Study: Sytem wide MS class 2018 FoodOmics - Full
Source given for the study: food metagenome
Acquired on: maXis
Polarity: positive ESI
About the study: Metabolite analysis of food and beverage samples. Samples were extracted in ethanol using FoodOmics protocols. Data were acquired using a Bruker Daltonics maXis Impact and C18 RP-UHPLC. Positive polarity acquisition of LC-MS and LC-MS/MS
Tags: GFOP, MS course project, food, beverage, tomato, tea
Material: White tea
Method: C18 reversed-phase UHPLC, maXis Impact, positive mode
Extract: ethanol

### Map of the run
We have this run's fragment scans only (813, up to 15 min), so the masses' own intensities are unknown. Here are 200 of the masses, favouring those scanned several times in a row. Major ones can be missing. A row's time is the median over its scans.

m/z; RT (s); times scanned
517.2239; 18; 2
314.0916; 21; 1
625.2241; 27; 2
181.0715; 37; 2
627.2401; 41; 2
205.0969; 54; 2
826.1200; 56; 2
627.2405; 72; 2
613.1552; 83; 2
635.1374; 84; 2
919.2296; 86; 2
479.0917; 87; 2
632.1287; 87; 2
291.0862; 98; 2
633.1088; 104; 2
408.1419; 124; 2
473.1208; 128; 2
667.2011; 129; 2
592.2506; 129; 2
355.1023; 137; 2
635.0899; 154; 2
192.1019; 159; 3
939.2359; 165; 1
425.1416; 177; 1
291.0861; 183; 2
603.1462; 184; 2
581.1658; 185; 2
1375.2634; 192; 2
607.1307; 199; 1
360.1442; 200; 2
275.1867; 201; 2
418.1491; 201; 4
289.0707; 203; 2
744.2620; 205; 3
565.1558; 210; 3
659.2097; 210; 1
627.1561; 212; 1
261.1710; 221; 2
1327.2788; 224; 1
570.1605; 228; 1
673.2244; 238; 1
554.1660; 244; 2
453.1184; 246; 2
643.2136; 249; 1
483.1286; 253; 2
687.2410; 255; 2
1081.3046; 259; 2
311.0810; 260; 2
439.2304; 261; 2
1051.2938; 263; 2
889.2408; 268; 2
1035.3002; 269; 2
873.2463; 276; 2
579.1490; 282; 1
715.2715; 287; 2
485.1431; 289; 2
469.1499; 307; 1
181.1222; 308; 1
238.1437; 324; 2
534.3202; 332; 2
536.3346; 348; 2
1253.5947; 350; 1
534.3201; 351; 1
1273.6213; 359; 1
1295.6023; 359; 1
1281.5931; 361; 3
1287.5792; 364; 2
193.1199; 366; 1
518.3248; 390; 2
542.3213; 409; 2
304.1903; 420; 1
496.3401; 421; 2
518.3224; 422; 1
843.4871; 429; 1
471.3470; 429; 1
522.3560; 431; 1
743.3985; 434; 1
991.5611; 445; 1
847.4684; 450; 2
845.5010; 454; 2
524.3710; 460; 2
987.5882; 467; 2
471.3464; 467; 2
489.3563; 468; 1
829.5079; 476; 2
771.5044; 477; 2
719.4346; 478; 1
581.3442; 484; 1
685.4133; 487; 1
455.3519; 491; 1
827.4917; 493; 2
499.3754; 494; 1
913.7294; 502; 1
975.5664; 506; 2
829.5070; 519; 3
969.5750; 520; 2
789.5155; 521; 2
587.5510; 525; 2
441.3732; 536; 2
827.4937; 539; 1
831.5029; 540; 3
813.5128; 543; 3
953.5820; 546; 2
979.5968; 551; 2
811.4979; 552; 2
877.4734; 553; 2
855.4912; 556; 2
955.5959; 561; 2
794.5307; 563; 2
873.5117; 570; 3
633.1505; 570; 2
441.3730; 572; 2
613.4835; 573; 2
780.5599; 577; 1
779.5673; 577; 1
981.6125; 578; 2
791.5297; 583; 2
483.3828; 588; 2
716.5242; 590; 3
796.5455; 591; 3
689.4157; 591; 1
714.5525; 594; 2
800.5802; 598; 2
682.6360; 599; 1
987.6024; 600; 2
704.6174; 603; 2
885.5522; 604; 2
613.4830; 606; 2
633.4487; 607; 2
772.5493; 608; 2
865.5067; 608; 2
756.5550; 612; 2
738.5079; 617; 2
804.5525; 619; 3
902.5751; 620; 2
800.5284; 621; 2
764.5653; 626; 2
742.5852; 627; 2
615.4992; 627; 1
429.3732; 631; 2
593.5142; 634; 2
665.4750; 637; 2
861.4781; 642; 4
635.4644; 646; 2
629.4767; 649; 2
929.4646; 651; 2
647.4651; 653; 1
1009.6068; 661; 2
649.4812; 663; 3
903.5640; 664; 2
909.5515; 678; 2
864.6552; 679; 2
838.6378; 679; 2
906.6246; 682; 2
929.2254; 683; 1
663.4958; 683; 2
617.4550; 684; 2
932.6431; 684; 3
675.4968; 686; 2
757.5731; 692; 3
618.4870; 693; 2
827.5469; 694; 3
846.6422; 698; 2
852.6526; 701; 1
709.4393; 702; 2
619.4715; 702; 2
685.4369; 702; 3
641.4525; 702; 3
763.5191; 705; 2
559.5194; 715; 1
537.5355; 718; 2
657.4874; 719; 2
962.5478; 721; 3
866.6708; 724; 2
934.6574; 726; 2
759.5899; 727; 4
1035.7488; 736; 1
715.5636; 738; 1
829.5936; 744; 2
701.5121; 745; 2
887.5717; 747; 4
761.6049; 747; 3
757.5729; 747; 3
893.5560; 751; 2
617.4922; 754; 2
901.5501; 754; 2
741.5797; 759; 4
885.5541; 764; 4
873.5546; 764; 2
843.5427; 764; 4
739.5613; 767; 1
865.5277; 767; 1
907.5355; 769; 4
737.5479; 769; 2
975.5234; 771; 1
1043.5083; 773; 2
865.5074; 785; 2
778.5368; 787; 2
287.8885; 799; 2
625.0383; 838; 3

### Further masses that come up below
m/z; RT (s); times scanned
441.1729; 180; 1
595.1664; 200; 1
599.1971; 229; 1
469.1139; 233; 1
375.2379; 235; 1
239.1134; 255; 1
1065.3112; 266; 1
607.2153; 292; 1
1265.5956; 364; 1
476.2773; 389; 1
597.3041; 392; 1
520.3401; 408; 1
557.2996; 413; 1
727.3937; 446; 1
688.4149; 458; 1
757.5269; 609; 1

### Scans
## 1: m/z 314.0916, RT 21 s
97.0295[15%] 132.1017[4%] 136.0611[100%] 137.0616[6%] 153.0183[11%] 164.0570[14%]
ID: Formula C11H15N5O4S, ion [M+H]+. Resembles 5'-Deoxy-5'-(methylsulfinyl)adenosine (CS(=O)CC1OC(n2cnc3c(N)ncnc32)C(O)C1O) but not peak for peak; possibly an isomer.
Assigned peaks: m/z 164.0570 C6H6N5O+

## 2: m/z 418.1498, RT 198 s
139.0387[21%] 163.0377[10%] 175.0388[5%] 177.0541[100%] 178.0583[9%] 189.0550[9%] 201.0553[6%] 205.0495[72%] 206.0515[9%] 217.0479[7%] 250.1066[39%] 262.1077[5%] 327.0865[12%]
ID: [M+H]+, C21H23NO8, CCN1C(=O)CCC1c1c(O)cc(O)c2c1OC(c1cc(O)c(O)c(O)c1)C(O)C2, N-ethyl-2-pyrrolidinone substituted flavan-3-ols (three hydroxy groups on B-ring) [level 2].
Assigned peaks: m/z 250.1066 C13H16NO4+ | m/z 205.0495 C11H9O4+ | m/z 201.0553 C12H9O3+ | m/z 189.0550 C11H9O3+ | m/z 177.0541 C10H9O3+ | m/z 175.0388 C10H7O3+ | m/z 139.0387 C7H7O3+

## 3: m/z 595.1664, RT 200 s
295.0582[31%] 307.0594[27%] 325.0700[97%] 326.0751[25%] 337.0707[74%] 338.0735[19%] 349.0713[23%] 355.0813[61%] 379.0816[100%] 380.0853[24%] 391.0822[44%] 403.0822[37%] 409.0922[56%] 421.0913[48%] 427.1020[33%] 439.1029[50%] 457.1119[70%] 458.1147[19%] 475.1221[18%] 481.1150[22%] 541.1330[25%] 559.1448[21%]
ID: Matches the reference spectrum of Vicenin 2. Formula C27H30O15, ion [M+H]+, structure O=c1cc(-c2ccc(O)cc2)oc2c(C3OC(CO)C(O)C(O)C3O)c(O)c(C3OC(CO)C(O)C(O)C3O)c(O)c12. Ambiguous: 5,7-dihydroxy-3-(4-hydroxyphenyl)-6,8-bis[3,4,5-trihydroxy-6-(hydroxymethyl)oxan-2-yl]chromen-4-one (O=c1c(-c2ccc(O)cc2)coc2c(C3OC(CO)C(O)C(O)C3O)c(O)c(C3OC(CO)C(O)C(O)C3O)c(O)c12) fits too.
Assigned peaks: m/z 559.1448 C27H27O13+ | m/z 541.1330 C27H25O12+ | m/z 475.1221 C23H23O11+ | m/z 457.1119 C23H21O10+ | m/z 427.1020 C22H19O9+ | m/z 355.0813 C19H15O7+ | m/z 337.0707 C19H13O6+ | m/z 325.0700 C18H13O6+ | m/z 307.0594 C18H11O5+ | m/z 295.0582 C17H11O5+

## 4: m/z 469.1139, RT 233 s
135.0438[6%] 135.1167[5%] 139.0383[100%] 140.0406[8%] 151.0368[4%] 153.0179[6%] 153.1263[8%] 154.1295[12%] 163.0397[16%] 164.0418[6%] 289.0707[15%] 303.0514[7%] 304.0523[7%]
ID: [M+H]+ of C24H20O10; best candidate, uncertain: Epigallocatechin 3-O-caffeate, O=C(C=Cc1ccc(O)c(O)c1)OC1Cc2c(O)cc(O)cc2OC1c1cc(O)c(O)c(O)c1.
Assigned peaks: m/z 289.0707 C15H13O6+ | m/z 163.0397 C9H7O3+ | m/z 153.0179 C7H5O4+ | m/z 139.0383 C7H7O3+ | m/z 135.0438 C8H7O2+
Candidates for C24H20O10 [M+H]+, with the chance of each: Epigallocatechin 3-O-caffeate, O=C(C=Cc1ccc(O)c(O)c1)OC1Cc2c(O)cc(O)cc2OC1c1cc(O)c(O)c(O)c1, p=0.52 | something else, p=0.48

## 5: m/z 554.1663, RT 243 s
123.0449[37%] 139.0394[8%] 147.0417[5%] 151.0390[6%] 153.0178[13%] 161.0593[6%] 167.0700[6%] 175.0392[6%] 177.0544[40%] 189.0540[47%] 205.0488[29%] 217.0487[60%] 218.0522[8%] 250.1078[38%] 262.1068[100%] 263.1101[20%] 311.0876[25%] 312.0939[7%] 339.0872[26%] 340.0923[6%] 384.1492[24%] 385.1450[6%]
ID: [M+H]+ of C28H27NO11; best candidate, uncertain: Purines I-IV gallate, CCN1C(=O)CCC1c1c(O)cc(O)c2c1OC(c1ccc(O)c(O)c1)C(OC(=O)c1cc(O)c(O)c(O)c1)C2. Class: Flavonoids.
Assigned peaks: m/z 339.0872 C19H15O6+ | m/z 262.1068 C14H16NO4+ | m/z 250.1078 C13H16NO4+ | m/z 217.0487 C12H9O4+ | m/z 205.0488 C11H9O4+ | m/z 189.0540 C11H9O3+ | m/z 177.0544 C10H9O3+ | m/z 175.0392 C10H7O3+ | m/z 167.0700 C9H11O3+ | m/z 161.0593 C10H9O2+ | m/z 153.0178 C7H5O4+ | m/z 151.0390 C8H7O3+ | m/z 139.0394 C7H7O3+
Candidates for C28H27NO11 [M+H]+, with the chance of each: Purines I-IV gallate, CCN1C(=O)CCC1c1c(O)cc(O)c2c1OC(c1ccc(O)c(O)c1)C(OC(=O)c1cc(O)c(O)c(O)c1)C2, p=0.68 | something else, p=0.32

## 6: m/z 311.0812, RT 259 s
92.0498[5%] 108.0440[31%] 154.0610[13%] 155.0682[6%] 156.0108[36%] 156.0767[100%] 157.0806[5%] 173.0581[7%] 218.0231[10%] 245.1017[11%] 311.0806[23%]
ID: [M+H]+ of C12H14N4O4S, probably Sulfadimethoxine, COc1cc(NS(=O)(=O)c2ccc(N)cc2)nc(OC)n1. Class: Benzene and substituted derivatives.
Assigned peaks: m/z 311.0806 C12H15N4O4S+ (precursor) | m/z 245.1017 C12H13N4O2+ | m/z 218.0231 C6H8N3O4S+ from *S(=O)(=O)Nc1cc(OC)nc(OC)n1 | m/z 156.0767 C6H10N3O2+ from *Nc1cc(OC)nc(OC)n1 | m/z 156.0108 C6H6NO2S+ from *S(=O)(=O)c1ccc(N)cc1 | m/z 154.0610 C6H8N3O2+ from *Nc1cc(OC)nc(OC)n1 | m/z 108.0440 C6H6NO+ | m/z 92.0498 C6H6N+ from *c1ccc(N)cc1
Candidates for C12H14N4O4S [M+H]+, with the chance of each: Sulfadimethoxine, COc1cc(NS(=O)(=O)c2ccc(N)cc2)nc(OC)n1, p=0.79 | sulphamoprine, COc1cc(OC)nc(NS(=O)(=O)c2ccc(N)cc2)n1, p=0.09 | Sulfadoxine, COc1ncnc(NS(=O)(=O)c2ccc(N)cc2)c1OC, p=0.05 | something else, p=0.07

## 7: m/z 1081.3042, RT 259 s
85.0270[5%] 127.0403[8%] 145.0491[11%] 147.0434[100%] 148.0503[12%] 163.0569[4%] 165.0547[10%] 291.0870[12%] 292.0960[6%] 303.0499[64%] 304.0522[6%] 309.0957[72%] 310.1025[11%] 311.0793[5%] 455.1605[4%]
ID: Tentatively CC1OC(OCC2OC(Oc3c(-c4ccc(O)c(O)c4)oc4cc(O)cc(O)c4c3=O)C(OC(=O)C=Cc3ccc(O)cc3)C(OC3OC(CO)C(O)C(O)C3O)C2O)C(O)C(OC2OC(CO)C(O)C(O)C2O)C1O or a related isomer (C48H56O28, [M+H]+).
Assigned peaks: m/z 455.1605 C14H31O16+ | m/z 310.1025 C15H18O7+• | m/z 309.0957 C15H17O7+ | m/z 303.0499 C15H11O7+ | m/z 291.0870 C15H15O6+ | m/z 165.0547 C9H9O3+ | m/z 147.0434 C9H7O2+ | m/z 145.0491 C6H9O4+
Candidates for C48H56O28 [M+H]+, with the chance of each: CC1OC(OCC2OC(Oc3c(-c4ccc(O)c(O)c4)oc4cc(O)cc(O)c4c3=O)C(OC(=O)C=Cc3ccc(O)cc3)C(OC3OC(CO)C(O)C(O)C3O)C2O)C(O)C(OC2OC(CO)C(O)C(O)C2O)C1O, p=0.11 | something else, p=0.89

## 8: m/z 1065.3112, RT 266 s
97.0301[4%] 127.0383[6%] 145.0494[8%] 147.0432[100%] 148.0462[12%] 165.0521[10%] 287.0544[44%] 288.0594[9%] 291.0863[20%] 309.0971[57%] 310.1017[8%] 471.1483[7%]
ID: Tentatively CC1OC(OCC2OC(Oc3c(-c4ccc(O)cc4)oc4cc(OC5OC(CO)C(O)C(OC(=O)C=Cc6ccc(O)cc6)C5O)cc(O)c4c3=O)C(O)C(O)C2OC2OC(CO)C(O)C(O)C2O)C(O)C(O)C1O or a related isomer (C48H56O27, [M+H]+).
Assigned peaks: m/z 471.1483 C21H27O12+ | m/z 309.0971 C15H17O7+ | m/z 291.0863 C15H15O6+ | m/z 287.0544 C15H11O6+ | m/z 147.0432 C9H7O2+ | m/z 145.0494 C6H9O4+ | m/z 127.0383 C6H7O3+

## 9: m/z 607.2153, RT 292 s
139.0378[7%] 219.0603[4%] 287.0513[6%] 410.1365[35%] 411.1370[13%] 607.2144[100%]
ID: Tentatively Ficusesquilignan A, COc1cc(C(O)C(CO)Oc2ccc(C3OCC4C(c5cc(OC)c(O)c(OC)c5)OCC34)cc2OC)ccc1O or a related isomer (C31H36O11, [M+Na]+).
Assigned peaks: m/z 607.2144 C31H36NaO11+ (precursor) | m/z 410.1365 C23H22O7+• | m/z 287.0513 C13H12NaO6+ | m/z 139.0378 C7H7O3+

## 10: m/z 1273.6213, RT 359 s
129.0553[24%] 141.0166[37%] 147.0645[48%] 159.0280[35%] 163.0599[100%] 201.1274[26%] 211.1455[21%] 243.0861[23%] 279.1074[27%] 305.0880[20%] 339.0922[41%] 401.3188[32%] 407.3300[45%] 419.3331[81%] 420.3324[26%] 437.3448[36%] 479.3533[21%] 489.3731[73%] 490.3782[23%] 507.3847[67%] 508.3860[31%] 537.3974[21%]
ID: Tentatively Floratheasaponin H, CC=C(C)C(=O)OC1C(OC(C)=O)C2(CO)C(OC(C)=O)CC3(C)C(=CCC4C5(C)CCC(OC6OC(C(=O)O)C(O)C(OC7OCC(O)C(O)C7OC7OC(C)C(O)C(O)C7O)C6OC6OC(CO)C(O)C(O)C6O)C(C)(C)C5CCC43C)C2CC1(C)C or a related isomer (C62H96O27, [M+H]+).
Assigned peaks: m/z 507.3847 C34H51O3+ | m/z 489.3731 C34H49O2+ | m/z 479.3533 C32H47O3+ | m/z 437.3448 C23H49O7+ | m/z 407.3300 C29H43O+ | m/z 401.3188 C30H41+ | m/z 339.0922 C12H19O11+ | m/z 279.1074 C11H19O8+ | m/z 243.0861 C11H15O6+ | m/z 201.1274 C14H17O+ | m/z 163.0599 C6H11O5+ | m/z 159.0280 C6H7O5+ | m/z 147.0645 C6H11O4+ | m/z 129.0553 C6H9O3+

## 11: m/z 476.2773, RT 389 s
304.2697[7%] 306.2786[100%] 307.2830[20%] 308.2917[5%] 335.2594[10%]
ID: Probably LPE 18:3, C23H42NO7P, as [M+H]+.
Assigned peaks: m/z 306.2786 C20H36NO+

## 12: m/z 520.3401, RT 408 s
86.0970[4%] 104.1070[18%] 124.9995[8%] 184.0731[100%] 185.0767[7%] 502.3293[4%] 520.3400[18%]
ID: lysophosphatidylcholine; LPC 18:2; C26H50NO7P; [M+H]+. Double-bond position and branching are not determined.
Assigned peaks: m/z 520.3400 C26H51NO7P+ (precursor) | m/z 502.3293 C26H49NO6P+ | m/z 184.0731 C5H15NO4P+ | m/z 124.9995 C2H6O4P+ | m/z 104.1070 C5H14NO+ | m/z 86.0970 C5H12N+

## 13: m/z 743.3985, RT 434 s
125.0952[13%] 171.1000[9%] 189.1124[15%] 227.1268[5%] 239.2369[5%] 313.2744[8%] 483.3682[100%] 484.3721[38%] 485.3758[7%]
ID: Tentatively the lipid PI 25:1;O2 (C34H63O15P, [M+H]+).
Assigned peaks: m/z 483.3682 C28H51O6+ | m/z 313.2744 C19H37O3+ | m/z 239.2369 C16H31O+ | m/z 227.1268 C12H19O4+ | m/z 189.1124 C9H17O4+ | m/z 125.0952 C8H13O+

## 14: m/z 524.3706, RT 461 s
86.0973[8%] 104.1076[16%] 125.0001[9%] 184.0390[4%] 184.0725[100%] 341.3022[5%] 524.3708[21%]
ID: LPC 18:0, C26H54NO7P, [M+H]+; lysophosphatidylcholine by its class-specific fragments.
Assigned peaks: m/z 524.3708 C26H55NO7P+ (precursor) | m/z 184.0725 C5H15NO4P+ | m/z 125.0001 C2H6O4P+ | m/z 104.1076 C5H14NO+ | m/z 86.0973 C5H12N+

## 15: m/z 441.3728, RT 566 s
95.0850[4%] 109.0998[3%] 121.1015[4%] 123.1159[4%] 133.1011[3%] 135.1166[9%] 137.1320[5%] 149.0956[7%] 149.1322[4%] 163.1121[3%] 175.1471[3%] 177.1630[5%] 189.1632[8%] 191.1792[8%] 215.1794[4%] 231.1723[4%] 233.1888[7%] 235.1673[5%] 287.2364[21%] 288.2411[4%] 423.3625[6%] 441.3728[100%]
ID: Formula C30H48O2, ion [M+H]+. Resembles 11-oxo-alpha-amyrin (CC12CCC(O)C(C)(C)C1CCC1(C)C2C(=O)C=C2C3C(C)C(C)CCC3(C)CCC21C) but not peak for peak; possibly an isomer.
Assigned peaks: m/z 441.3728 C30H49O2+ (precursor) | m/z 423.3625 C30H47O+ | m/z 287.2364 C20H31O+ | m/z 233.1888 C16H25O+ | m/z 215.1794 C16H23+ | m/z 191.1792 C14H23+ | m/z 189.1632 C14H21+ | m/z 177.1630 C13H21+ | m/z 175.1471 C13H19+ | m/z 163.1121 C11H15O+ | m/z 149.1322 C11H17+ | m/z 149.0956 C10H13O+ | m/z 137.1320 C10H17+ | m/z 135.1166 C10H15+ | m/z 133.1011 C10H13+ | m/z 123.1159 C9H15+ | m/z 121.1015 C9H13+ | m/z 95.0850 C7H11+

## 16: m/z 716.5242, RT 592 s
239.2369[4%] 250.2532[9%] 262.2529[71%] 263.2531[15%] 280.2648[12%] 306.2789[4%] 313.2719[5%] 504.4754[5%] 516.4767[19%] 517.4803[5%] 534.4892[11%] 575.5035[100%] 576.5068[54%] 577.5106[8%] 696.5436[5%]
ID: [M+H]+ of PE 34:2, C39H74NO8P (rule-based lipid annotation). Only the total of carbons and double bonds is known.
Assigned peaks: m/z 575.5035 C37H67O4+ | m/z 534.4892 C34H64NO3+ | m/z 516.4767 C34H62NO2+ | m/z 504.4754 C33H62NO2+ | m/z 313.2719 C19H37O3+ | m/z 306.2789 C20H36NO+ | m/z 262.2529 C18H32N+ | m/z 250.2532 C17H32N+ | m/z 239.2369 C16H31O+

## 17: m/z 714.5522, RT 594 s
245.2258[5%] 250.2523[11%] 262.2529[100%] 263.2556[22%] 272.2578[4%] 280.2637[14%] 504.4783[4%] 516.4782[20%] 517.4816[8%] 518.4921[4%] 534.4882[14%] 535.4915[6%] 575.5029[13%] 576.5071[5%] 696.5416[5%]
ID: Tentatively the lipid HexCer 34:2;O3 (C40H75NO9, [M+H]+).
Assigned peaks: m/z 696.5416 C40H74NO8+ | m/z 575.5029 C37H67O4+ | m/z 534.4882 C34H64NO3+ | m/z 518.4921 C34H64NO2+ | m/z 516.4782 C34H62NO2+ | m/z 504.4783 C33H62NO2+ | m/z 280.2637 C18H34NO+ | m/z 272.2578 C16H34NO2+ | m/z 262.2529 C18H32N+ | m/z 250.2523 C17H32N+ | m/z 245.2258 C18H29+

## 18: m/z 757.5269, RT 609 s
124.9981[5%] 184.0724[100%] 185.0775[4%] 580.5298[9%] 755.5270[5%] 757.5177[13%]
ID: Tentatively the lipid SM 39:9;O2 (C44H73N2O6P, [M+H]+).
Assigned peaks: m/z 757.5177 C44H74N2O6P+ (precursor) | m/z 184.0724 C5H15NO4P+ | m/z 124.9981 C4HN2O3+

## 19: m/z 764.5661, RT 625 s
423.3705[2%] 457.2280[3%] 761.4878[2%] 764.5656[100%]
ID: Lipid HexCer 36:2;O3 (C42H79NO9, [M+Na]+); chains and positions are not fixed. Another ion of the same compound would help confirm this.

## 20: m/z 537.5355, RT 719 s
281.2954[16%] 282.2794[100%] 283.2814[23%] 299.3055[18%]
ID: Tentatively N-[2-(hexadecanoylamino)ethyl]hexadecanamide, CCCCCCCCCCCCCCCC(=O)NCCNC(=O)CCCCCCCCCCCCCCC or a related isomer (C34H68N2O2, [M+H]+).
Assigned peaks: m/z 299.3055 C18H39N2O+ | m/z 282.2794 C18H36NO+ | m/z 281.2954 C18H37N2+

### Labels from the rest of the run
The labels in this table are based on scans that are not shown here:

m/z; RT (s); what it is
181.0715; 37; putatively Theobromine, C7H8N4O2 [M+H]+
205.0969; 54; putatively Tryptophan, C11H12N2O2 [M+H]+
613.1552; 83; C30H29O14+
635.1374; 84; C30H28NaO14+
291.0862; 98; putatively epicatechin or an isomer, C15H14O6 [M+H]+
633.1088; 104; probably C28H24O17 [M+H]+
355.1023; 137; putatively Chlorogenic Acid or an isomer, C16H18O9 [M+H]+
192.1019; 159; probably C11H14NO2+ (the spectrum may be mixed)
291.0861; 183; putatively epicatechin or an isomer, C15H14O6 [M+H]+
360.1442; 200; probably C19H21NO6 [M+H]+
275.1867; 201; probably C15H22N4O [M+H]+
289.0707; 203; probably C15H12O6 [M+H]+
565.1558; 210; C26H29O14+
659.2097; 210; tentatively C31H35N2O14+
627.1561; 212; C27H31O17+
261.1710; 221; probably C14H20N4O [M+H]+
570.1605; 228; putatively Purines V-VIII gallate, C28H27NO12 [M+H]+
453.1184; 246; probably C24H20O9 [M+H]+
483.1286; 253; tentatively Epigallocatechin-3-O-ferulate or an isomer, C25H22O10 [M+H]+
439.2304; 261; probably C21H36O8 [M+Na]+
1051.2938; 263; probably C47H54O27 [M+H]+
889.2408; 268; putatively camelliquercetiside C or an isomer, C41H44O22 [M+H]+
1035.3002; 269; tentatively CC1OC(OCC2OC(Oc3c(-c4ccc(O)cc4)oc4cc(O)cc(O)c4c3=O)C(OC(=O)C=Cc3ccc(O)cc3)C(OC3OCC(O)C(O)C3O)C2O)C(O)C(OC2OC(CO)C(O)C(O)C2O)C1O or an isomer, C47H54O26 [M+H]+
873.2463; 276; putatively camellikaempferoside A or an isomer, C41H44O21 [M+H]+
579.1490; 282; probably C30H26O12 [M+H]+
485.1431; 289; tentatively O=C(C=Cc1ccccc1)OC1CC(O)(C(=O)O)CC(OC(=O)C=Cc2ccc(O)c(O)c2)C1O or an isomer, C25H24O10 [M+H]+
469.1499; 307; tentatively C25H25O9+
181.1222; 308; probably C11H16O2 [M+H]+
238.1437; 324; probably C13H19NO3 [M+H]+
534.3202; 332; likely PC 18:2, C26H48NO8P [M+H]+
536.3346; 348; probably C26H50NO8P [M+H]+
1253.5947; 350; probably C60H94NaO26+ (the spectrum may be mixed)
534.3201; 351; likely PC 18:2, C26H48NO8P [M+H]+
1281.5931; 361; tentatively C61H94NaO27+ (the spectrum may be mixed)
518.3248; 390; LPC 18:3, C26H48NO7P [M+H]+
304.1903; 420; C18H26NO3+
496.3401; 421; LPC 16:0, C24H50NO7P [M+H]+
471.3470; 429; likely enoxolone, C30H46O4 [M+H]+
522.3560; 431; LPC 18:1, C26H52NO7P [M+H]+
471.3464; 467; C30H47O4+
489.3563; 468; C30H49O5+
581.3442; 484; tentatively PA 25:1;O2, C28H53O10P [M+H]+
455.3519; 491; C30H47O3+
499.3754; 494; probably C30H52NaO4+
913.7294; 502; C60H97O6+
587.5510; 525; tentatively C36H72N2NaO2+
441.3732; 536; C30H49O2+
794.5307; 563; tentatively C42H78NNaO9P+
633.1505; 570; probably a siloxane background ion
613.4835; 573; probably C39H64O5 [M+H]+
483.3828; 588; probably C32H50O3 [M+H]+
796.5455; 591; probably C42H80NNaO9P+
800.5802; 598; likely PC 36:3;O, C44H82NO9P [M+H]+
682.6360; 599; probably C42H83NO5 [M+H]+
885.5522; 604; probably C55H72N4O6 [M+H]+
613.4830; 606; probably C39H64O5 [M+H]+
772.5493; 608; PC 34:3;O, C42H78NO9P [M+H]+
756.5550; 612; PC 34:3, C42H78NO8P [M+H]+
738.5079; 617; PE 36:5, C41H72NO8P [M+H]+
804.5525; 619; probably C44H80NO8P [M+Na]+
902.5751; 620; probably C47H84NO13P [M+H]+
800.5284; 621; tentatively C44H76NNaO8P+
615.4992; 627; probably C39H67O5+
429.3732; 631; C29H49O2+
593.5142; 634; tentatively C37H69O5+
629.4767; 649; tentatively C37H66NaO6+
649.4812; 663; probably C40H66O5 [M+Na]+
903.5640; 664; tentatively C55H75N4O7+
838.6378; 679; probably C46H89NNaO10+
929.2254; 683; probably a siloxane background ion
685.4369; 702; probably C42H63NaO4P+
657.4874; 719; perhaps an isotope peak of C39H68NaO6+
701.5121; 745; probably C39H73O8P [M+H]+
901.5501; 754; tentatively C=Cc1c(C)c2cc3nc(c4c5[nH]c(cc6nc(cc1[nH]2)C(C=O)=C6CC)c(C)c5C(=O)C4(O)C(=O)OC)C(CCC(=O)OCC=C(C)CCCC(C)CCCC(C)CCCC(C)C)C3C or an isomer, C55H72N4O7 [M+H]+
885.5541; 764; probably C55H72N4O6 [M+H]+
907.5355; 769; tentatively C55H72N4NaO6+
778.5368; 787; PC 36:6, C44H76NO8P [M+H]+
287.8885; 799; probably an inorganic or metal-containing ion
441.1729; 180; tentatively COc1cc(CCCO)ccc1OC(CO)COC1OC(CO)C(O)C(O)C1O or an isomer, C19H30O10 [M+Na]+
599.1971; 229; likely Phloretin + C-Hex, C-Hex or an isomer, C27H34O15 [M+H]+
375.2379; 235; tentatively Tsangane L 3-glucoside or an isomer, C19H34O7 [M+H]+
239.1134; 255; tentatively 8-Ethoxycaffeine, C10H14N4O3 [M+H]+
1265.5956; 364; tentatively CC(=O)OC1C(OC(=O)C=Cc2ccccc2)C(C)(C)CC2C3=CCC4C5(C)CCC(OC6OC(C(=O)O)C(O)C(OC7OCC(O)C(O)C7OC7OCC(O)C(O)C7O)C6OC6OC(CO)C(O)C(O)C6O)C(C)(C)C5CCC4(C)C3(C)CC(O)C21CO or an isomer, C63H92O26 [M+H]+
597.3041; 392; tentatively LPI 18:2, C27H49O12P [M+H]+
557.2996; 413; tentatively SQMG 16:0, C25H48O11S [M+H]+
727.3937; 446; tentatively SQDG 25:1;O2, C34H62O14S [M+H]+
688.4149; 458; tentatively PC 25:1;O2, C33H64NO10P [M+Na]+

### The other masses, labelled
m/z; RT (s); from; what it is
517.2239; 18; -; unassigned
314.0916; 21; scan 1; tentatively 5'-Deoxy-5'-(methylsulfinyl)adenosine or an isomer, C11H15N5O4S [M+H]+
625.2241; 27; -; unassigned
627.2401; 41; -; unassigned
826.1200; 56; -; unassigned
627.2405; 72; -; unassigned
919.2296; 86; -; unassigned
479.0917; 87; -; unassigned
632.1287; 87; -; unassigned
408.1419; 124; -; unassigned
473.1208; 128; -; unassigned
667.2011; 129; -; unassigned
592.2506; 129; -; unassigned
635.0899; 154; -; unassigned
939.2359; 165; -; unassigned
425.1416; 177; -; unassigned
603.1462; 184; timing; probably [2M+Na]+ of the molecule that gives 291.0861 (putatively epicatechin or an isomer)
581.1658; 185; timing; probably [2M+H]+ of the molecule that gives 291.0861 (putatively epicatechin or an isomer)
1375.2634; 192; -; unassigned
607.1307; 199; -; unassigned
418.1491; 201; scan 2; putatively N-ethyl-2-pyrrolidinone substituted flavan-3-ols (three hydroxy groups on B-ring), C21H23NO8 [M+H]+
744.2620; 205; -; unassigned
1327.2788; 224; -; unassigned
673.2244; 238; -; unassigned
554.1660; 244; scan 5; tentatively Purines I-IV gallate, C28H27NO11 [M+H]+
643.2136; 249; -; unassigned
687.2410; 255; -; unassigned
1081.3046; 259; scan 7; tentatively CC1OC(OCC2OC(Oc3c(-c4ccc(O)c(O)c4)oc4cc(O)cc(O)c4c3=O)C(OC(=O)C=Cc3ccc(O)cc3)C(OC3OC(CO)C(O)C(O)C3O)C2O)C(O)C(OC2OC(CO)C(O)C(O)C2O)C1O or an isomer, C48H56O28 [M+H]+
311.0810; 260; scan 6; likely Sulfadimethoxine, C12H14N4O4S [M+H]+, often an added standard
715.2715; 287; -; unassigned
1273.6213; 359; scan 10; tentatively Floratheasaponin H or an isomer, C62H96O27 [M+H]+
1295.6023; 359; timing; probably [M+Na]+ of the molecule that gives 1273.6213 (tentatively Floratheasaponin H or an isomer)
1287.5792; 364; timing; probably [M+Na]+ of the molecule that gives 1265.5956 (C63H92O26)
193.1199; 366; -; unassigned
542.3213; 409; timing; probably [M+Na]+ of the molecule that gives 520.3401 (LPC 18:2)
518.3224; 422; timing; probably [M+Na]+ of the molecule that gives 496.3401 (LPC 16:0)
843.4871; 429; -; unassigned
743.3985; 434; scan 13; tentatively PI 25:1;O2, C34H63O15P [M+H]+
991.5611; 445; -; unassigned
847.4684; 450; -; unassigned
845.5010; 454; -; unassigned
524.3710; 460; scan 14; LPC 18:0, C26H54NO7P [M+H]+
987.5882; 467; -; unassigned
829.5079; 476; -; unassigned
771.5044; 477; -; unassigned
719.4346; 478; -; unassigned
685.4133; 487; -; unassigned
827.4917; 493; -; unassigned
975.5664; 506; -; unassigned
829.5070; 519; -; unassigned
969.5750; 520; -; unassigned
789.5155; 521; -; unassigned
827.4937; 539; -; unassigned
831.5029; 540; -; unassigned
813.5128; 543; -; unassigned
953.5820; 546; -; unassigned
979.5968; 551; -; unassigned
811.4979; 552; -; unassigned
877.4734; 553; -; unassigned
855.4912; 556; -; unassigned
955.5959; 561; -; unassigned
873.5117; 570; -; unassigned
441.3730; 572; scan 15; tentatively 11-oxo-alpha-amyrin or an isomer, C30H48O2 [M+H]+
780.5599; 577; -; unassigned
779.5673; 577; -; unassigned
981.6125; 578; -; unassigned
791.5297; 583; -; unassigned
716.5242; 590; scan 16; PE 34:2, C39H74NO8P [M+H]+
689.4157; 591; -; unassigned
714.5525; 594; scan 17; tentatively HexCer 34:2;O3, C40H75NO9 [M+H]+
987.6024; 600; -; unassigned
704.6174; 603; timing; probably [M+Na]+ of the molecule that gives 682.6360 (C42H83NO5)
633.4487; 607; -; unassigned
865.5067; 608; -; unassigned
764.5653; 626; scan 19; likely HexCer 36:2;O3, C42H79NO9 [M+Na]+
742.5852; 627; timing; probably [M+H]+ of the molecule that gives 764.5653 (likely HexCer 36:2;O3)
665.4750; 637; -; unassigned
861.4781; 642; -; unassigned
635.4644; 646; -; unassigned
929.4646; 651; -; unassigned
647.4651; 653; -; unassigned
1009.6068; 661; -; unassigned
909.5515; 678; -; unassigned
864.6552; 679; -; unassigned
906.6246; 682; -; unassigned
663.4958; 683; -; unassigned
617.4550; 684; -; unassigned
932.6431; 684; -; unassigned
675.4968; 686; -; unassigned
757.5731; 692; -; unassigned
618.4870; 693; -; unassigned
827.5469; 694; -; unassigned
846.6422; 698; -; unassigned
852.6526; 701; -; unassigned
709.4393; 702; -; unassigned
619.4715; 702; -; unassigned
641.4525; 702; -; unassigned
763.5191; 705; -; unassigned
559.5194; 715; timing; probably [M+Na]+ of the molecule that gives 537.5355 (tentatively N-[2-(hexadecanoylamino)ethyl]hexadecanamide or an isomer), usually a lab contaminant
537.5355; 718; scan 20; tentatively N-[2-(hexadecanoylamino)ethyl]hexadecanamide or an isomer, C34H68N2O2 [M+H]+, usually a lab contaminant
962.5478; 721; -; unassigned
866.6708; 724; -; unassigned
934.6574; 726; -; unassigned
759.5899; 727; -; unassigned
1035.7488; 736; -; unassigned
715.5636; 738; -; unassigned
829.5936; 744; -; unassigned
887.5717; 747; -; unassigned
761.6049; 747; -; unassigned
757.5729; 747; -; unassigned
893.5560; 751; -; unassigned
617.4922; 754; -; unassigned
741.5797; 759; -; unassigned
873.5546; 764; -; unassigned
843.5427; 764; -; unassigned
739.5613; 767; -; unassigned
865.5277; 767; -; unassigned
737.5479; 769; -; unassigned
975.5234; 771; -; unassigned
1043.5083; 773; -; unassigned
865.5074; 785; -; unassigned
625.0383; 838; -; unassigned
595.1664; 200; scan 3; putatively Vicenin 2 or an isomer, C27H30O15 [M+H]+
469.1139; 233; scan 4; tentatively Epigallocatechin 3-O-caffeate, C24H20O10 [M+H]+
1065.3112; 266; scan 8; tentatively CC1OC(OCC2OC(Oc3c(-c4ccc(O)cc4)oc4cc(OC5OC(CO)C(O)C(OC(=O)C=Cc6ccc(O)cc6)C5O)cc(O)c4c3=O)C(O)C(O)C2OC2OC(CO)C(O)C(O)C2O)C(O)C(O)C1O or an isomer, C48H56O27 [M+H]+
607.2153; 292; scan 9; tentatively Ficusesquilignan A or an isomer, C31H36O11 [M+Na]+
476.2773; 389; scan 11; likely LPE 18:3, C23H42NO7P [M+H]+
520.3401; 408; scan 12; LPC 18:2, C26H50NO7P [M+H]+
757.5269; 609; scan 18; tentatively SM 39:9;O2, C44H73N2O6P [M+H]+

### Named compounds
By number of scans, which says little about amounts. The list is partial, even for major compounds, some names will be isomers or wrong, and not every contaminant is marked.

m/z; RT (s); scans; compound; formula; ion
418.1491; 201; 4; putatively N-ethyl-2-pyrrolidinone substituted flavan-3-ols (three hydroxy groups on B-ring); C21H23NO8; [M+H]+
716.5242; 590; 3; PE 34:2; C39H74NO8P; [M+H]+
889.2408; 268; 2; putatively camelliquercetiside C or an isomer; C41H44O22; [M+H]+
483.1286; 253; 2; tentatively Epigallocatechin-3-O-ferulate or an isomer; C25H22O10; [M+H]+
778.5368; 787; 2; PC 36:6; C44H76NO8P; [M+H]+
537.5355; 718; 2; tentatively N-[2-(hexadecanoylamino)ethyl]hexadecanamide or an isomer, usually a lab contaminant; C34H68N2O2; [M+H]+
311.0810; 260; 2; likely Sulfadimethoxine, often an added standard; C12H14N4O4S; [M+H]+
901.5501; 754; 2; tentatively C=Cc1c(C)c2cc3nc(c4c5[nH]c(cc6nc(cc1[nH]2)C(C=O)=C6CC)c(C)c5C(=O)C4(O)C(=O)OC)C(CCC(=O)OCC=C(C)CCCC(C)CCCC(C)CCCC(C)C)C3C or an isomer; C55H72N4O7; [M+H]+
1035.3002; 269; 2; tentatively CC1OC(OCC2OC(Oc3c(-c4ccc(O)cc4)oc4cc(O)cc(O)c4c3=O)C(OC(=O)C=Cc3ccc(O)cc3)C(OC3OCC(O)C(O)C3O)C2O)C(O)C(OC2OC(CO)C(O)C(O)C2O)C1O or an isomer; C47H54O26; [M+H]+
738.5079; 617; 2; PE 36:5; C41H72NO8P; [M+H]+
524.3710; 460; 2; LPC 18:0; C26H54NO7P; [M+H]+
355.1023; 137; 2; putatively Chlorogenic Acid or an isomer; C16H18O9; [M+H]+
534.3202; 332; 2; likely PC 18:2; C26H48NO8P; [M+H]+
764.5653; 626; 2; likely HexCer 36:2;O3; C42H79NO9; [M+Na]+
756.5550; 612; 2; PC 34:3; C42H78NO8P; [M+H]+
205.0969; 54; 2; putatively Tryptophan; C11H12N2O2; [M+H]+
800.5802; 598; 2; likely PC 36:3;O; C44H82NO9P; [M+H]+
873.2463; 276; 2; putatively camellikaempferoside A or an isomer; C41H44O21; [M+H]+
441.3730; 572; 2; tentatively 11-oxo-alpha-amyrin or an isomer; C30H48O2; [M+H]+
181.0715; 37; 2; putatively Theobromine; C7H8N4O2; [M+H]+
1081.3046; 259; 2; tentatively CC1OC(OCC2OC(Oc3c(-c4ccc(O)c(O)c4)oc4cc(O)cc(O)c4c3=O)C(OC(=O)C=Cc3ccc(O)cc3)C(OC3OC(CO)C(O)C(O)C3O)C2O)C(O)C(OC2OC(CO)C(O)C(O)C2O)C1O or an isomer; C48H56O28; [M+H]+
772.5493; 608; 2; PC 34:3;O; C42H78NO9P; [M+H]+
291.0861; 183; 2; putatively epicatechin or an isomer; C15H14O6; [M+H]+
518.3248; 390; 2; LPC 18:3; C26H48NO7P; [M+H]+
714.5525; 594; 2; tentatively HexCer 34:2;O3; C40H75NO9; [M+H]+
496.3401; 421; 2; LPC 16:0; C24H50NO7P; [M+H]+
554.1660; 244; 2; tentatively Purines I-IV gallate; C28H27NO11; [M+H]+
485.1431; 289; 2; tentatively O=C(C=Cc1ccccc1)OC1CC(O)(C(=O)O)CC(OC(=O)C=Cc2ccc(O)c(O)c2)C1O or an isomer; C25H24O10; [M+H]+
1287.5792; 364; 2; tentatively CC(=O)OC1C(OC(=O)C=Cc2ccccc2)C(C)(C)CC2C3=CCC4C5(C)CCC(OC6OC(C(=O)O)C(O)C(OC7OCC(O)C(O)C7OC7OCC(O)C(O)C7O)C6OC6OC(CO)C(O)C(O)C6O)C(C)(C)C5CCC4(C)C3(C)CC(O)C21CO or an isomer; C63H92O26; probably [M+Na]+
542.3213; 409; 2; LPC 18:2; C26H50NO7P; probably [M+Na]+
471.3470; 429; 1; likely enoxolone; C30H46O4; [M+H]+
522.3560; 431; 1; LPC 18:1; C26H52NO7P; [M+H]+
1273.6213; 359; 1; tentatively Floratheasaponin H or an isomer; C62H96O27; [M+H]+
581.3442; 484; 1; tentatively PA 25:1;O2; C28H53O10P; [M+H]+
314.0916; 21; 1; tentatively 5'-Deoxy-5'-(methylsulfinyl)adenosine or an isomer; C11H15N5O4S; [M+H]+
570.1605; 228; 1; putatively Purines V-VIII gallate; C28H27NO12; [M+H]+
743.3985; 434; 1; tentatively PI 25:1;O2; C34H63O15P; [M+H]+
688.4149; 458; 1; tentatively PC 25:1;O2; C33H64NO10P; [M+Na]+
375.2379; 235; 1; tentatively Tsangane L 3-glucoside or an isomer; C19H34O7; [M+H]+
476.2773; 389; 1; likely LPE 18:3; C23H42NO7P; [M+H]+
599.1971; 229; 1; likely Phloretin + C-Hex, C-Hex or an isomer; C27H34O15; [M+H]+
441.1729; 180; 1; tentatively COc1cc(CCCO)ccc1OC(CO)COC1OC(CO)C(O)C(O)C1O or an isomer; C19H30O10; [M+Na]+
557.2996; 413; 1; tentatively SQMG 16:0; C25H48O11S; [M+H]+
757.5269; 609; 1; tentatively SM 39:9;O2; C44H73N2O6P; [M+H]+
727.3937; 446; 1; tentatively SQDG 25:1;O2; C34H62O14S; [M+H]+
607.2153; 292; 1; tentatively Ficusesquilignan A or an isomer; C31H36O11; [M+Na]+
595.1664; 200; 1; putatively Vicenin 2 or an isomer; C27H30O15; [M+H]+
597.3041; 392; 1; tentatively LPI 18:2; C27H49O12P; [M+H]+
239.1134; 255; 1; tentatively 8-Ethoxycaffeine; C10H14N4O3; [M+H]+
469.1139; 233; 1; tentatively Epigallocatechin 3-O-caffeate; C24H20O10; [M+H]+
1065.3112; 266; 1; tentatively CC1OC(OCC2OC(Oc3c(-c4ccc(O)cc4)oc4cc(OC5OC(CO)C(O)C(OC(=O)C=Cc6ccc(O)cc6)C5O)cc(O)c4c3=O)C(O)C(O)C2OC2OC(CO)C(O)C(O)C2O)C(O)C(O)C1O or an isomer; C48H56O27; [M+H]+